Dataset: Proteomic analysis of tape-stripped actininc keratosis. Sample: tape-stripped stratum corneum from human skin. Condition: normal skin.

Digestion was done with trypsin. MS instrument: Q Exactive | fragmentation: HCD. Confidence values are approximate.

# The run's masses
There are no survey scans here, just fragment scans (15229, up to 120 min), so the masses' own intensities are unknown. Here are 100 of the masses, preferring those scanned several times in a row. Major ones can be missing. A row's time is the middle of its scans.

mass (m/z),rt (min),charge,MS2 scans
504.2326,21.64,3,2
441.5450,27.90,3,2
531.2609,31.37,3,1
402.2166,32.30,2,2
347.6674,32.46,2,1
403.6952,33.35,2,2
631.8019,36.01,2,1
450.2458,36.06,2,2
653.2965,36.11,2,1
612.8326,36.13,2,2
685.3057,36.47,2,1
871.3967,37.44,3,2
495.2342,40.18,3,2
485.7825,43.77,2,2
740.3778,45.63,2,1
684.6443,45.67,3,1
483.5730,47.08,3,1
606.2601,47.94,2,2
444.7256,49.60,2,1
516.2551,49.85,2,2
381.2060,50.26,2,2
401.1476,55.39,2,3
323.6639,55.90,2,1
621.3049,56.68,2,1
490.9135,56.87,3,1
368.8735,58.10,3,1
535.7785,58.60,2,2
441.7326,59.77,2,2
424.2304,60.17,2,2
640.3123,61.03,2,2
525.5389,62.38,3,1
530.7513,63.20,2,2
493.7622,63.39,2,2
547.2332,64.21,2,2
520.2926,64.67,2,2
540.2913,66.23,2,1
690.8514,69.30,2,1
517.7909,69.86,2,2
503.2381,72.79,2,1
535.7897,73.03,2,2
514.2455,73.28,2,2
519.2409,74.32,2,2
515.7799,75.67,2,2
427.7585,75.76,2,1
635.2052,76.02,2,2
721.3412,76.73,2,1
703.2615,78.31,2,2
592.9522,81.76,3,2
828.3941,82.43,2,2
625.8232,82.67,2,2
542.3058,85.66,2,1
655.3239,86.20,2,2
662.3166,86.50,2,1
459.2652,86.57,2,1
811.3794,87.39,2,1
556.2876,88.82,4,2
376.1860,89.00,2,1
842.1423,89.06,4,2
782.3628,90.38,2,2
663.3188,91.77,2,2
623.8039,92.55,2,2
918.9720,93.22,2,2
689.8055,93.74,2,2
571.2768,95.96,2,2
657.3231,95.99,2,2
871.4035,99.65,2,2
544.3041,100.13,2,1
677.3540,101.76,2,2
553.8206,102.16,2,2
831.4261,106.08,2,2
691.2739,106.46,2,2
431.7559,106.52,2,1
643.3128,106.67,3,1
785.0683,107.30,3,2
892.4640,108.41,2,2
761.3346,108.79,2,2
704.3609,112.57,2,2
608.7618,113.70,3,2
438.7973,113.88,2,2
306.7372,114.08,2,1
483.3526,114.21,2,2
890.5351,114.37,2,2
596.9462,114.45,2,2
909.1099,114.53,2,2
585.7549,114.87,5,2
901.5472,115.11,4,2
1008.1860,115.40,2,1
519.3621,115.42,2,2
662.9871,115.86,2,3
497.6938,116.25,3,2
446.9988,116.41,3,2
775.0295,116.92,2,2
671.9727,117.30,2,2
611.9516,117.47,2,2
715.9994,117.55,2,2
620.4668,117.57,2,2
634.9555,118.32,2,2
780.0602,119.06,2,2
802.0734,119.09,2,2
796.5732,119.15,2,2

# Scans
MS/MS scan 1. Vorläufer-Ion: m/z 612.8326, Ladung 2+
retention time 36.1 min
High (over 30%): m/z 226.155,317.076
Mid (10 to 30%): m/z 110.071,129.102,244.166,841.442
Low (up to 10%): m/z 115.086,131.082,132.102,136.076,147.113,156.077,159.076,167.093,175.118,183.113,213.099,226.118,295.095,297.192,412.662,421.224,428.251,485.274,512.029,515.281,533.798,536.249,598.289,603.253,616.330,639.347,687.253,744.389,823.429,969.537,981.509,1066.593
Plausible peptides:
1. SAPKPQTSPSPK	99%
Interpreted peaks:
226.155	y2-H2O
129.102	y1-H2O
841.442	y8
244.166	y2
533.798	y10++
131.082	a2
421.224	y8++
159.076	b2
1066.593	y10
428.251	y4
823.429	y8-H2O
485.274	y9++
147.113	y1
969.537	y9
616.330	y6
639.347	PKPQTS internal
744.389	y7
515.281	y5
297.192	APK internal
981.509	b10

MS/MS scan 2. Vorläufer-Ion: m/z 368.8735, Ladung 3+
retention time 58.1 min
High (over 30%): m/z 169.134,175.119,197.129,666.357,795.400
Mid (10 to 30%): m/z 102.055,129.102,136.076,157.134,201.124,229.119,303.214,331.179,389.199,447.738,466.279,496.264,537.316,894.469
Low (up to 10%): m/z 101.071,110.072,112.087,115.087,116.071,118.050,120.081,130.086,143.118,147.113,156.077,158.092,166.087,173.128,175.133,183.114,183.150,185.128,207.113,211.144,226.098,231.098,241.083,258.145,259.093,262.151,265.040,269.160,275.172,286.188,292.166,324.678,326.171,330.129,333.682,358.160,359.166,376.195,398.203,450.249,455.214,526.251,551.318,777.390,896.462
Plausible peptides:
1. LPVEEAYKR	99%
Interpreted peaks:
169.134	PV-CO internal
795.400	y6
175.119	y1
197.129	PV internal
666.357	y5
136.076	Imm-Y
537.316	y4
894.469	y7
496.264	y8++
201.124	VE-CO internal
331.179	y8+++
447.738	y7++
303.214	y2
229.119	VE internal
102.055	Imm-E
389.199	y6-H2O++
466.279	y3
326.171	PVE internal
455.214	PVEE internal
183.150	a2
269.160	y4++
777.390	y6-H2O
398.203	y6++
286.188	y2-NH3
330.129	EEA internal
324.678	y5-H2O++
526.251	PVEEA internal
259.093	EE internal
158.092	y1-NH3
241.083	EE-H2O internal
112.087	Imm-R-NH3
358.160	VEE internal
333.682	y5++
231.098	EE-CO internal
211.144	b2
292.166	YK internal

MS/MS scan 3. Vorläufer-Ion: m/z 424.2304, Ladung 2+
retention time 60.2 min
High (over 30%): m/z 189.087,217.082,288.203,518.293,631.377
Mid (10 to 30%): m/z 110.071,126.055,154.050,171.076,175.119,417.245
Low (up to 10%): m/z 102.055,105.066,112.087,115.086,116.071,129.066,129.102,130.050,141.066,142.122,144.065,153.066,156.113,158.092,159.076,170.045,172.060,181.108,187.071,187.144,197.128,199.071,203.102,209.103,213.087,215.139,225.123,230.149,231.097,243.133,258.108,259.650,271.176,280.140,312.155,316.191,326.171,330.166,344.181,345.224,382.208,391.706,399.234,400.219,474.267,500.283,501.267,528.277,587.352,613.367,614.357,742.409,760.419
Plausible peptides:
1. SEITELR	99%
Interpreted peaks:
189.087	a2
631.377	y5
217.082	b2
518.293	y4
288.203	y2
175.119	y1
417.245	y3
215.139	IT internal
271.176	y2-NH3
197.128	IT-H2O internal
102.055	Imm-E
158.092	y1-NH3
231.097	TE internal
326.171	EIT-H2O internal
187.144	IT-CO internal
742.409	y6-H2O
344.181	EIT internal
760.419	y6
613.367	y5-H2O
501.267	y4-NH3
199.071	b2-H2O
500.283	y4-H2O
203.102	TE-CO internal
330.166	b3
316.191	y5++
259.650	y4++
399.234	y3-H2O
112.087	Imm-R-NH3
225.123	EI-H2O internal
243.133	EI internal
400.219	y3-NH3
312.155	b3-H2O
213.087	TE-H2O internal

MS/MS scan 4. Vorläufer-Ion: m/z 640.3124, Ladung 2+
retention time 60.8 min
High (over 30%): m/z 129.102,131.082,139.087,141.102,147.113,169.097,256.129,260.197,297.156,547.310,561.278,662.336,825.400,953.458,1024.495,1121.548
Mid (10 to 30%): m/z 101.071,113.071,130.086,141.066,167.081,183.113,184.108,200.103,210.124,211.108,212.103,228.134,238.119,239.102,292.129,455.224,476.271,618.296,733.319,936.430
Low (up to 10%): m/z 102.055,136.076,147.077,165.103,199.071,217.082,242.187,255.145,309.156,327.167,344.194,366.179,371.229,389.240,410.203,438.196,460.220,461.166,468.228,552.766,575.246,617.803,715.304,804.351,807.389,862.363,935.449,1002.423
Plausible peptides:
1. (+57.02)-TPAQYDASELK	85%
2. something unlisted	15%
Interpreted peaks:
131.082	a1
1024.495	y9
825.400	y7
1121.548	y10
561.278	y10++
260.197	y2
147.113	y1
256.129	b2
953.458	y8
129.102	y1-H2O
662.336	y6
169.097	PA internal
141.102	PA-CO internal
297.156	PAQ internal
547.310	y5
130.086	y1-NH3
936.430	y8-NH3
476.271	y4
238.119	b2-H2O
228.134	a2
455.224	b4
101.071	Imm-Q
292.129	QY internal
733.319	b6
200.103	AQ internal
327.167	b3
102.055	Imm-E
575.246	PAQYD internal
136.076	Imm-Y
935.449	y8-H2O
389.240	y3
371.229	y3-H2O
552.766	y10-NH3++
242.187	y2-H2O
1002.423	b9-H2O
804.351	b7
468.228	y8-H2O++
460.220	PAQY internal
807.389	y7-H2O
217.082	SE internal
438.196	b4-NH3
309.156	b3-H2O
199.071	SE-H2O internal
715.304	b6-H2O

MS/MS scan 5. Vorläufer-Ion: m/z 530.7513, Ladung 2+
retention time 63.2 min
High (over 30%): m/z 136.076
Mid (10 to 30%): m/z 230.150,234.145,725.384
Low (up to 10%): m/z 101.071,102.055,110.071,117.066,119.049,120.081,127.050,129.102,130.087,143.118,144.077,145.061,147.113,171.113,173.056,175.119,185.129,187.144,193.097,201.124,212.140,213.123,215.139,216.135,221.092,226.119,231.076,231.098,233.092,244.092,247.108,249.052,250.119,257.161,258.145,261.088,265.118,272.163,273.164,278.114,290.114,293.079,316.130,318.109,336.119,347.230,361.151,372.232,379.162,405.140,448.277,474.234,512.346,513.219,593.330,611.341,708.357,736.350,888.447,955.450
Plausible peptides:
1. DGYNYTLSK	99%
Interpreted peaks:
136.076	Imm-Y
234.145	y2
725.384	y6
129.102	y1-H2O
611.341	y5
147.113	y1
448.277	y4
278.114	YN internal
193.097	GY-CO internal
347.230	y3
145.061	a2
173.056	b2
130.087	y1-NH3
361.151	NYT-H2O internal
708.357	y6-NH3
216.135	y2-H2O
250.119	YN-CO internal
888.447	y7
336.119	b3
379.162	NYT internal
215.139	TL internal
593.330	y5-H2O
221.092	GY internal
187.144	TL-CO internal
318.109	b3-H2O
265.118	YT internal
247.108	YT-H2O internal
201.124	LS internal

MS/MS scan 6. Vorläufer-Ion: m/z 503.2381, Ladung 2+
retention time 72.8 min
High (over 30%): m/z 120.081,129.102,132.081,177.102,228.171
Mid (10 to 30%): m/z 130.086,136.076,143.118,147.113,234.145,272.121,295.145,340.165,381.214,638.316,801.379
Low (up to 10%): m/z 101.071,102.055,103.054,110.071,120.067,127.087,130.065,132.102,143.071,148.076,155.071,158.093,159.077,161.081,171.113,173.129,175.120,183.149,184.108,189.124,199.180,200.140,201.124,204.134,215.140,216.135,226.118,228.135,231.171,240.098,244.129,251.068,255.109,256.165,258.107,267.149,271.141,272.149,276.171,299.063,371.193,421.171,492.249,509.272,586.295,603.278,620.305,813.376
Plausible peptides:
1. (+57.02)-FYEQFSK	90%
Interpreted peaks:
177.102	a1
129.102	y1-H2O
120.081	Imm-F
638.316	y5
340.165	a2
801.379	y6
136.076	Imm-Y
147.113	y1
381.214	y3
130.086	y1-NH3
234.145	y2
101.071	Imm-Q
258.107	EQ internal
620.305	y5-H2O
102.055	Imm-E
240.098	EQ-H2O internal
509.272	y4
492.249	y4-NH3
216.135	y2-H2O
421.171	YEQ internal

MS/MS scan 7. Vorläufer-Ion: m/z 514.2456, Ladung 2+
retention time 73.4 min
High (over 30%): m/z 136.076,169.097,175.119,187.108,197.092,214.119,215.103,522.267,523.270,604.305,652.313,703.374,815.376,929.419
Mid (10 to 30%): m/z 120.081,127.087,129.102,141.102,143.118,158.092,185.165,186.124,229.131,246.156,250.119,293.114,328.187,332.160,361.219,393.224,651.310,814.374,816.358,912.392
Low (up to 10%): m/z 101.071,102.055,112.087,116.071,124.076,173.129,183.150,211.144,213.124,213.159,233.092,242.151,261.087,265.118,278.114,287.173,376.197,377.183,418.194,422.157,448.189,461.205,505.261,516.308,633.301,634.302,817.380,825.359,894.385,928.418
Plausible peptides:
1. VNYEEFAR	99%
Interpreted peaks:
214.119	b2
175.119	y1
136.076	Imm-Y
522.267	y4
197.092	b2-NH3
651.310	y5
814.374	y6
393.224	y3
186.124	a2
120.081	Imm-F
246.156	y2
158.092	y1-NH3
229.131	y2-NH3
102.055	Imm-E
376.197	y3-NH3
928.418	y7
633.301	y5-H2O
377.183	b3
112.087	Imm-R-NH3
422.157	YEE internal

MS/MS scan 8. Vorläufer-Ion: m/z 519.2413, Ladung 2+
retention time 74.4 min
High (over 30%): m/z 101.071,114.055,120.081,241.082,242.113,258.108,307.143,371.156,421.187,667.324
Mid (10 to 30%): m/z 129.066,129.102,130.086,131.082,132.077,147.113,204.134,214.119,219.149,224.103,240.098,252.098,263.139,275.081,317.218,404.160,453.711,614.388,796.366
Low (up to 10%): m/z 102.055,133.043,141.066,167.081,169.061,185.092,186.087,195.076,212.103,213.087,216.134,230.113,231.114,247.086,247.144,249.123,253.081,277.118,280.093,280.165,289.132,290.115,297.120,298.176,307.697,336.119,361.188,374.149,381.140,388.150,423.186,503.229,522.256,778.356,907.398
Plausible peptides:
1. (+42.01)-AQEFVNC(+57.02)K	99%
Interpreted peaks:
101.071	Imm-Q
114.055	b1
242.113	b2
421.187	y3
307.143	y2
120.081	Imm-F
667.324	y5
258.108	QE internal
371.156	b3
129.102	y1-H2O
404.160	y3-NH3
796.366	y6
147.113	y1
214.119	a2
453.711	y7-H2O++
275.081	NC(+57.02) internal
240.098	QE-H2O internal
130.086	y1-NH3
219.149	FV-CO internal
224.103	b2-H2O
133.043	Imm-C(cam)
907.398	y7-NH3
230.113	QE-CO internal
289.132	y2-H2O
277.118	EF internal
778.356	y6-H2O
290.115	y2-NH3
503.229	y4-NH3
247.144	FV internal
247.086	NC(+57.02)-CO internal
249.123	EF-CO internal
374.149	VNC(+57.02) internal
102.055	Imm-E
361.188	FVN internal

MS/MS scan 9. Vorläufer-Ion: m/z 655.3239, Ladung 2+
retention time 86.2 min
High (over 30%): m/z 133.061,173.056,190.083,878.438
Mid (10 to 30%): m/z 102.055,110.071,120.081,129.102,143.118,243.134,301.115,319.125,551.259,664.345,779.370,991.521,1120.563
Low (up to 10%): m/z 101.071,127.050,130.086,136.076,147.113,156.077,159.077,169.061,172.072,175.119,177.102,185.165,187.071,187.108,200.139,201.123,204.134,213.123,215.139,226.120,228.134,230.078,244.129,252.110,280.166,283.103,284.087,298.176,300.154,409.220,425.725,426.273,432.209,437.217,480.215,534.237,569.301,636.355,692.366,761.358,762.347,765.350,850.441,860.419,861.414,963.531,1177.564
Plausible peptides:
1. LGEHNIDVLEGN	99%
Interpreted peaks:
133.061	y1
173.056	y2-NH3
190.083	y2
878.438	b8
779.370	b7
991.521	b9
102.055	Imm-E
110.071	Imm-H
301.115	y3-H2O
243.134	LE internal
551.259	b5
664.345	b6
1120.563	b10
143.118	a2
319.125	y3
215.139	LE-CO internal
432.209	y4
300.154	b3
861.414	b8-NH3
850.441	a8
169.061	GE-H2O internal
437.217	b4
187.071	GE internal
172.072	y2-H2O
159.077	GE-CO internal
200.139	NI-CO internal
252.110	HN internal
534.237	b5-NH3
228.134	NI internal
762.347	b7-NH3
761.358	b7-H2O
409.220	a4
963.531	a9

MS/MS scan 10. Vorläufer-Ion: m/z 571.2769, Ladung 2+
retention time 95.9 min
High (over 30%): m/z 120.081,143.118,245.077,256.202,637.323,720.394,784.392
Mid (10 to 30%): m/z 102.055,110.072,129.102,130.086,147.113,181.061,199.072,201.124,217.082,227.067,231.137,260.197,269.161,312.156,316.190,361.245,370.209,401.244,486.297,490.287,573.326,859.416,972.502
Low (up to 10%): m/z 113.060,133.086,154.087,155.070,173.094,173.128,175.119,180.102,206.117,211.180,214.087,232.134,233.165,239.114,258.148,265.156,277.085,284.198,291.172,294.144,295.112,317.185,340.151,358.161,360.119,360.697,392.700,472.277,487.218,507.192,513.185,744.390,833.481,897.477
Plausible peptides:
1. EDIFM(+15.99)ETLK	99%
Interpreted peaks:
120.081	Imm-F
784.392	y6
245.077	b2
720.394	y6-CH4SO
637.323	y5
147.113	y1
227.067	b2-H2O
490.287	y4
129.102	y1-H2O
217.082	a2
130.086	y1-NH3
102.055	a1
361.245	y3
573.326	y5-CH4SO
260.197	y2
897.477	y7
340.151	b3-H2O
392.700	y6++
487.218	b4-H2O
277.085	M(+15.99)E internal
833.481	y7-CH4SO
472.277	y4-H2O
295.112	FM(+15.99) internal
360.697	y6-CH4SO++
358.161	b3

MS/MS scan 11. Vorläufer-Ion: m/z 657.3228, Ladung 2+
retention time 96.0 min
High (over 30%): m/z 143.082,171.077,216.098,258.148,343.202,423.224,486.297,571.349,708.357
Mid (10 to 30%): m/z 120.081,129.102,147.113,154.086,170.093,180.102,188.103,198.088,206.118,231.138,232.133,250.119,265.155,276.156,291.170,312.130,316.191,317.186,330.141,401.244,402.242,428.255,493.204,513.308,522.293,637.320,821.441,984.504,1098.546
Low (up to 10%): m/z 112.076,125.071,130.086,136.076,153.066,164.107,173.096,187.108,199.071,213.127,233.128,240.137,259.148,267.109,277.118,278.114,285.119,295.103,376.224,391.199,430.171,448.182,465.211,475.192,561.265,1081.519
Plausible peptides:
1. (+57.02)-GTNYLADVFEK	70%
2. something unlisted	30%
Interpreted peaks:
258.148	y2-H2O
708.357	y6
423.224	y3
216.098	b2
637.320	y5
821.441	y7
198.088	b2-H2O
522.293	y4
312.130	b3-H2O
1098.546	y9
147.113	y1
493.204	b4
330.141	b3
984.504	y8
276.156	y2
188.103	a2
129.102	y1-H2O
120.081	Imm-F
136.076	Imm-Y
130.086	y1-NH3
465.211	a4
391.199	NYL internal
475.192	b4-H2O
1081.519	y9-NH3

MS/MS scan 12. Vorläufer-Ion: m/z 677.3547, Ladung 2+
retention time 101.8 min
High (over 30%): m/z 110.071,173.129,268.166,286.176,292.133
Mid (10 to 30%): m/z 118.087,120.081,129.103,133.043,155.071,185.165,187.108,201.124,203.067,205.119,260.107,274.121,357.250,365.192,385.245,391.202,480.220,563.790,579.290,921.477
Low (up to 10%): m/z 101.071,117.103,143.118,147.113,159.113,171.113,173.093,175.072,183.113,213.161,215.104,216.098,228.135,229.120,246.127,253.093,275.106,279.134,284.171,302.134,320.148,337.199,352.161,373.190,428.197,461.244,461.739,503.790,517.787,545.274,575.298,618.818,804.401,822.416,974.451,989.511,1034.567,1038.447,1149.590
Plausible peptides:
1. GAVHDVKDVLDSV	99%
Interpreted peaks:
110.071	Imm-H
205.119	y2
579.290	b6
365.192	b4
187.108	y2-H2O
480.220	b5
921.477	b9
118.087	y1
563.790	y10++
575.298	b11++
1034.567	b10
337.199	a4
822.416	b8
302.134	y3-H2O
989.511	y9
320.148	y3
618.818	b12++
461.244	b9++
804.401	b8-H2O
228.135	b3
1149.590	b11
352.161	VHD internal
517.787	b10++
101.071	a2

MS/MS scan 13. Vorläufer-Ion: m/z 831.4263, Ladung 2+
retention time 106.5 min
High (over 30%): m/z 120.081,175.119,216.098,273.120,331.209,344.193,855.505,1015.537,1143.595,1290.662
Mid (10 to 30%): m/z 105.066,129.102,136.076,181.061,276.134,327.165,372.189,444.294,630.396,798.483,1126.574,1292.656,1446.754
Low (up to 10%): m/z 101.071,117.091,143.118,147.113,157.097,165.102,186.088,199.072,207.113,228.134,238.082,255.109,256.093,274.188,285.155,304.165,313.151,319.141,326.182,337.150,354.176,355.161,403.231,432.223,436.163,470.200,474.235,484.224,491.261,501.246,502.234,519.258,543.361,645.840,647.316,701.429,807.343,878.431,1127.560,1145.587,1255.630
Plausible peptides:
1. SQGVFQC(+57.02)GPASVIGVR	99%
Interpreted peaks:
273.120	b3
216.098	b2
1015.537	y10
855.505	y9
1290.662	y12
120.081	Imm-F
344.193	a4
331.209	y3
1143.595	y11
175.119	y1
372.189	b4
798.483	y8
276.134	FQ internal
444.294	y4
129.102	GV-CO internal
1446.754	y14
1126.574	y11-NH3
630.396	y6
101.071	Imm-Q
256.093	b3-NH3
354.176	b4-H2O
491.261	a5
519.258	b5
304.165	GVF internal
199.072	b2-NH3
543.361	y5
501.246	b5-H2O
313.151	GPAS internal
255.109	b3-H2O
285.155	QGV internal
436.163	FQC(+57.02) internal
432.223	QGVF internal
274.188	y2
647.316	b6
355.161	b4-NH3
157.097	GV internal
502.234	b5-NH3
186.088	QG internal
701.429	y7
807.343	b7
645.840	y12++

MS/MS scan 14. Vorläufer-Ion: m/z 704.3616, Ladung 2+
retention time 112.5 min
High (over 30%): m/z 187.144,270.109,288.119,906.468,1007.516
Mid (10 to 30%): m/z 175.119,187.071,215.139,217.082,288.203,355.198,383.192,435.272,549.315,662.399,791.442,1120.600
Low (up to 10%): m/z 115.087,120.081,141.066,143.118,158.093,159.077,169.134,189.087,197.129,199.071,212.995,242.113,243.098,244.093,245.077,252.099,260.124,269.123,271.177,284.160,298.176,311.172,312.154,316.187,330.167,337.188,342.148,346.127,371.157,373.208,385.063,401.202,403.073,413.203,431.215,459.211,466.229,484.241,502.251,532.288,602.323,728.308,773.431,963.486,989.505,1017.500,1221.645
Plausible peptides:
1. ADTLTDEINFLR	99%
Interpreted peaks:
1007.516	y8
288.119	b3
906.468	y7
270.109	b3-H2O
187.144	TL-CO internal
791.442	y6
549.315	y4
187.071	b2
175.119	y1
662.399	y5
215.139	TL internal
1120.600	y9
217.082	DT internal
288.203	y2
435.272	y3
383.192	b4-H2O
602.323	y10-H2O++
159.077	a2
312.154	DTL-H2O internal
373.208	a4
199.071	DT-H2O internal
1221.645	y10
401.202	b4
484.241	b5-H2O
197.129	TL-H2O internal
120.081	Imm-F
316.187	TLT internal
346.127	TDE internal
989.505	y8-H2O
431.215	DTLT internal
260.124	a3
502.251	b5
773.431	y6-H2O
532.288	y4-NH3
298.176	TLT-H2O internal
189.087	DT-CO internal
158.093	y1-NH3
728.308	b7-H2O
459.211	LTDE internal
330.167	DTL internal
271.177	y2-NH3
245.077	DE internal

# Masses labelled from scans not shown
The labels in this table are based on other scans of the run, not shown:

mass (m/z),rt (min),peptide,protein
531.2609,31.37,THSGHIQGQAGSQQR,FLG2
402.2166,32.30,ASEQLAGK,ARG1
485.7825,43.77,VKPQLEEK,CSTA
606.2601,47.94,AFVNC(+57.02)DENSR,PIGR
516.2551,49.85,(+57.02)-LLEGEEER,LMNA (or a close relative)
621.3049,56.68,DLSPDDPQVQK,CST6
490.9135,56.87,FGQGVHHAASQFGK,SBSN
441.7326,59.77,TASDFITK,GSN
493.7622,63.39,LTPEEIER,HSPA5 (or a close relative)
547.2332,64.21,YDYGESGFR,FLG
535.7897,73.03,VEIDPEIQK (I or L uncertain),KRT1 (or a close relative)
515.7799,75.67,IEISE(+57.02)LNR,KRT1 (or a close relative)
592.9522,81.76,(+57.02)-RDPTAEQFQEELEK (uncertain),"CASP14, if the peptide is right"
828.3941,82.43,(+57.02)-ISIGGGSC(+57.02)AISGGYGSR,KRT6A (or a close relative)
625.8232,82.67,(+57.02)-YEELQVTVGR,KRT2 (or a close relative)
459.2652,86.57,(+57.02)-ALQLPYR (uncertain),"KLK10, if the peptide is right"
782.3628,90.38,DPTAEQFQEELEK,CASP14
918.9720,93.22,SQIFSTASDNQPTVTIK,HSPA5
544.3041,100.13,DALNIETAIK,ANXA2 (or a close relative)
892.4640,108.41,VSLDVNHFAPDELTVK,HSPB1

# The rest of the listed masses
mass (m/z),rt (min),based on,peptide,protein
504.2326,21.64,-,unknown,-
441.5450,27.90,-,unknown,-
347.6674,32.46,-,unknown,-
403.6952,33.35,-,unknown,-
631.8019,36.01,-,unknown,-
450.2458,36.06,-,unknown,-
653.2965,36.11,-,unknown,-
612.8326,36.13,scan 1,SAPKPQTSPSPK,CAP1
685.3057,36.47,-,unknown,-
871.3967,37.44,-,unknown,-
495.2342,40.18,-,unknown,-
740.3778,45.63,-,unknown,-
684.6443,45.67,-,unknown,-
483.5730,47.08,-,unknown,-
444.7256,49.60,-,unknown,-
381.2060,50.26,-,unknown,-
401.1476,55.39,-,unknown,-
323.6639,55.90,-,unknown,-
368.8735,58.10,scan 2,LPVEEAYKR,DSP
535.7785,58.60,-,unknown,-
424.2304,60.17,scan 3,SEITELR,KRT10 (or a close relative)
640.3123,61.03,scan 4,(+57.02)-TPAQYDASELK,ANXA2 (or a close relative)
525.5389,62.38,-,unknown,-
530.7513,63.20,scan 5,DGYNYTLSK,S100A11
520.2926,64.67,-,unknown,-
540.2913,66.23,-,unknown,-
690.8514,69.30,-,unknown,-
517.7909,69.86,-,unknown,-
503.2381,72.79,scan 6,(+57.02)-FYEQFSK,HSP90AA1
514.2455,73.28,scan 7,VNYEEFAR,CALML5
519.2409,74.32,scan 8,(+42.01)-AQEFVNC(+57.02)K,GLRX
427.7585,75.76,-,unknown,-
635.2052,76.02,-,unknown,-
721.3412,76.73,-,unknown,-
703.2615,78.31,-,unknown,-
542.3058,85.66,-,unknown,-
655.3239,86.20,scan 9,LGEHNIDVLEGN,"Trypsin (P00761) of Sus scrofa, a contaminant"
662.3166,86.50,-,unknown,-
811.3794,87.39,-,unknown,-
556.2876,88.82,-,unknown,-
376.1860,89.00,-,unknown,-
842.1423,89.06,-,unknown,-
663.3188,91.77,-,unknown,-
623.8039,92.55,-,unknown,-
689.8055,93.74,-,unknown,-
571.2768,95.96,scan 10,EDIFM(+15.99)ETLK,AZGP1
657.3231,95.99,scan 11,(+57.02)-GTNYLADVFEK (uncertain),"S100A7, if the peptide is right"
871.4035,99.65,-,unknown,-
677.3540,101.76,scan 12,GAVHDVKDVLDSV,DCD
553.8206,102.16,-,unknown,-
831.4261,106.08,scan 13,SQGVFQC(+57.02)GPASVIGVR,TGM3
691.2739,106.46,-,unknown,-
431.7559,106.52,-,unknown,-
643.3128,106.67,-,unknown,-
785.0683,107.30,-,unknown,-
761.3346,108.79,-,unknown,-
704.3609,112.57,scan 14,ADTLTDEINFLR,KRT6A (or a close relative)
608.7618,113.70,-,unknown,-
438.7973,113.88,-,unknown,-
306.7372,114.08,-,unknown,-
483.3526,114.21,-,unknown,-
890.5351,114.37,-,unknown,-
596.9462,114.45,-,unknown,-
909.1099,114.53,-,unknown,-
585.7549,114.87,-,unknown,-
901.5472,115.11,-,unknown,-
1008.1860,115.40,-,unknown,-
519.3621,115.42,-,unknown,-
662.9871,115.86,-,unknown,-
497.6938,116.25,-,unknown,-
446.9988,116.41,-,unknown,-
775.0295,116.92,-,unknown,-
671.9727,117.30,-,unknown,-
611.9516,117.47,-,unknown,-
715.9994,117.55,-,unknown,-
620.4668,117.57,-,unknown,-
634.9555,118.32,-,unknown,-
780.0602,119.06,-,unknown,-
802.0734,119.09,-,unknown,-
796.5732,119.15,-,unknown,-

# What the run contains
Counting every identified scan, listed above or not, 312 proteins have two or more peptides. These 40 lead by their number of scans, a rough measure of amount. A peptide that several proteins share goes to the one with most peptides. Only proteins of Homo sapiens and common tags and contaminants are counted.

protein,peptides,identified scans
"Filaggrin (FLG, P20930)",81,201
"Keratin, type II cytoskeletal 1 (KRT1, P04264)",66,161
"Suprabasin (SBSN, Q6UWP8)",51,143
"Keratin, type I cytoskeletal 10 (KRT10, P13645)",53,123
"Keratin, type II cytoskeletal 2 epidermal (KRT2, P35908)",55,119
"Desmoplakin (DSP, P15924)",84,106
"Filaggrin-2 (FLG2, Q5D862)",52,103
"Protein-glutamine gamma-glutamyltransferase E (TGM3, Q08188)",40,66
"Desmoglein-1 (DSG1, Q02413)",38,63
"Desmocollin-1 (DSC1, Q08554)",31,62
"Albumin (ALB, P02768)",34,59
"Glyceraldehyde-3-phosphate dehydrogenase (GAPDH, P04406)",31,56
"Serpin B3 (SERPINB3, P29508)",24,56
"Caspase-14 (CASP14, P31944)",23,54
"Protein S100-A7 (S100A7, P31151)",17,54
"Annexin A2 (ANXA2, P07355)",28,49
"Calmodulin-like protein 5 (CALML5, Q9NZT1)",23,48
"Zinc-alpha-2-glycoprotein (AZGP1, P25311)",24,46
"Dermcidin (DCD, P81605)",20,45
"Keratin, type II cytoskeletal 6A (KRT6A, P02538)",27,43
"Keratin, type I cytoskeletal 9 (KRT9, P35527)",25,41
"Cystatin-A (CSTA, P01040)",20,41
"Protein S100-A9 (S100A9, P06702)",12,41
"Fatty acid-binding protein 5 (FABP5, Q01469)",15,38
"Trypsin (P00761, Sus scrofa), a common contaminant",13,38
"Keratin, type II cytoskeletal 5 (KRT5, P13647)",23,36
"Prelamin-A/C (LMNA, P02545)",22,36
"Pyruvate kinase PKM (PKM, P14618)",25,35
"Vinculin (VCL, P18206)",24,35
"Galectin-7 (LGALS7, P47929)",16,34
"Alpha-2-macroglobulin-like protein 1 (A2ML1, A8K2U0)",19,30
"Alpha-enolase (ENO1, P06733)",18,30
"Junction plakoglobin (JUP, P14923)",20,29
"Thioredoxin (TXN, P10599)",13,29
"Keratin, type I cytoskeletal 16 (KRT16, P08779)",18,28
"Desmocollin-3 (DSC3, Q14574)",15,28
"Gamma-glutamylcyclotransferase (GGCT, O75223)",12,26
"Heat shock protein beta-1 (HSPB1, P04792)",11,26
"Actin, cytoplasmic 1 (ACTB, P60709)",19,25
"Filamin-B (FLNB, O75369)",18,25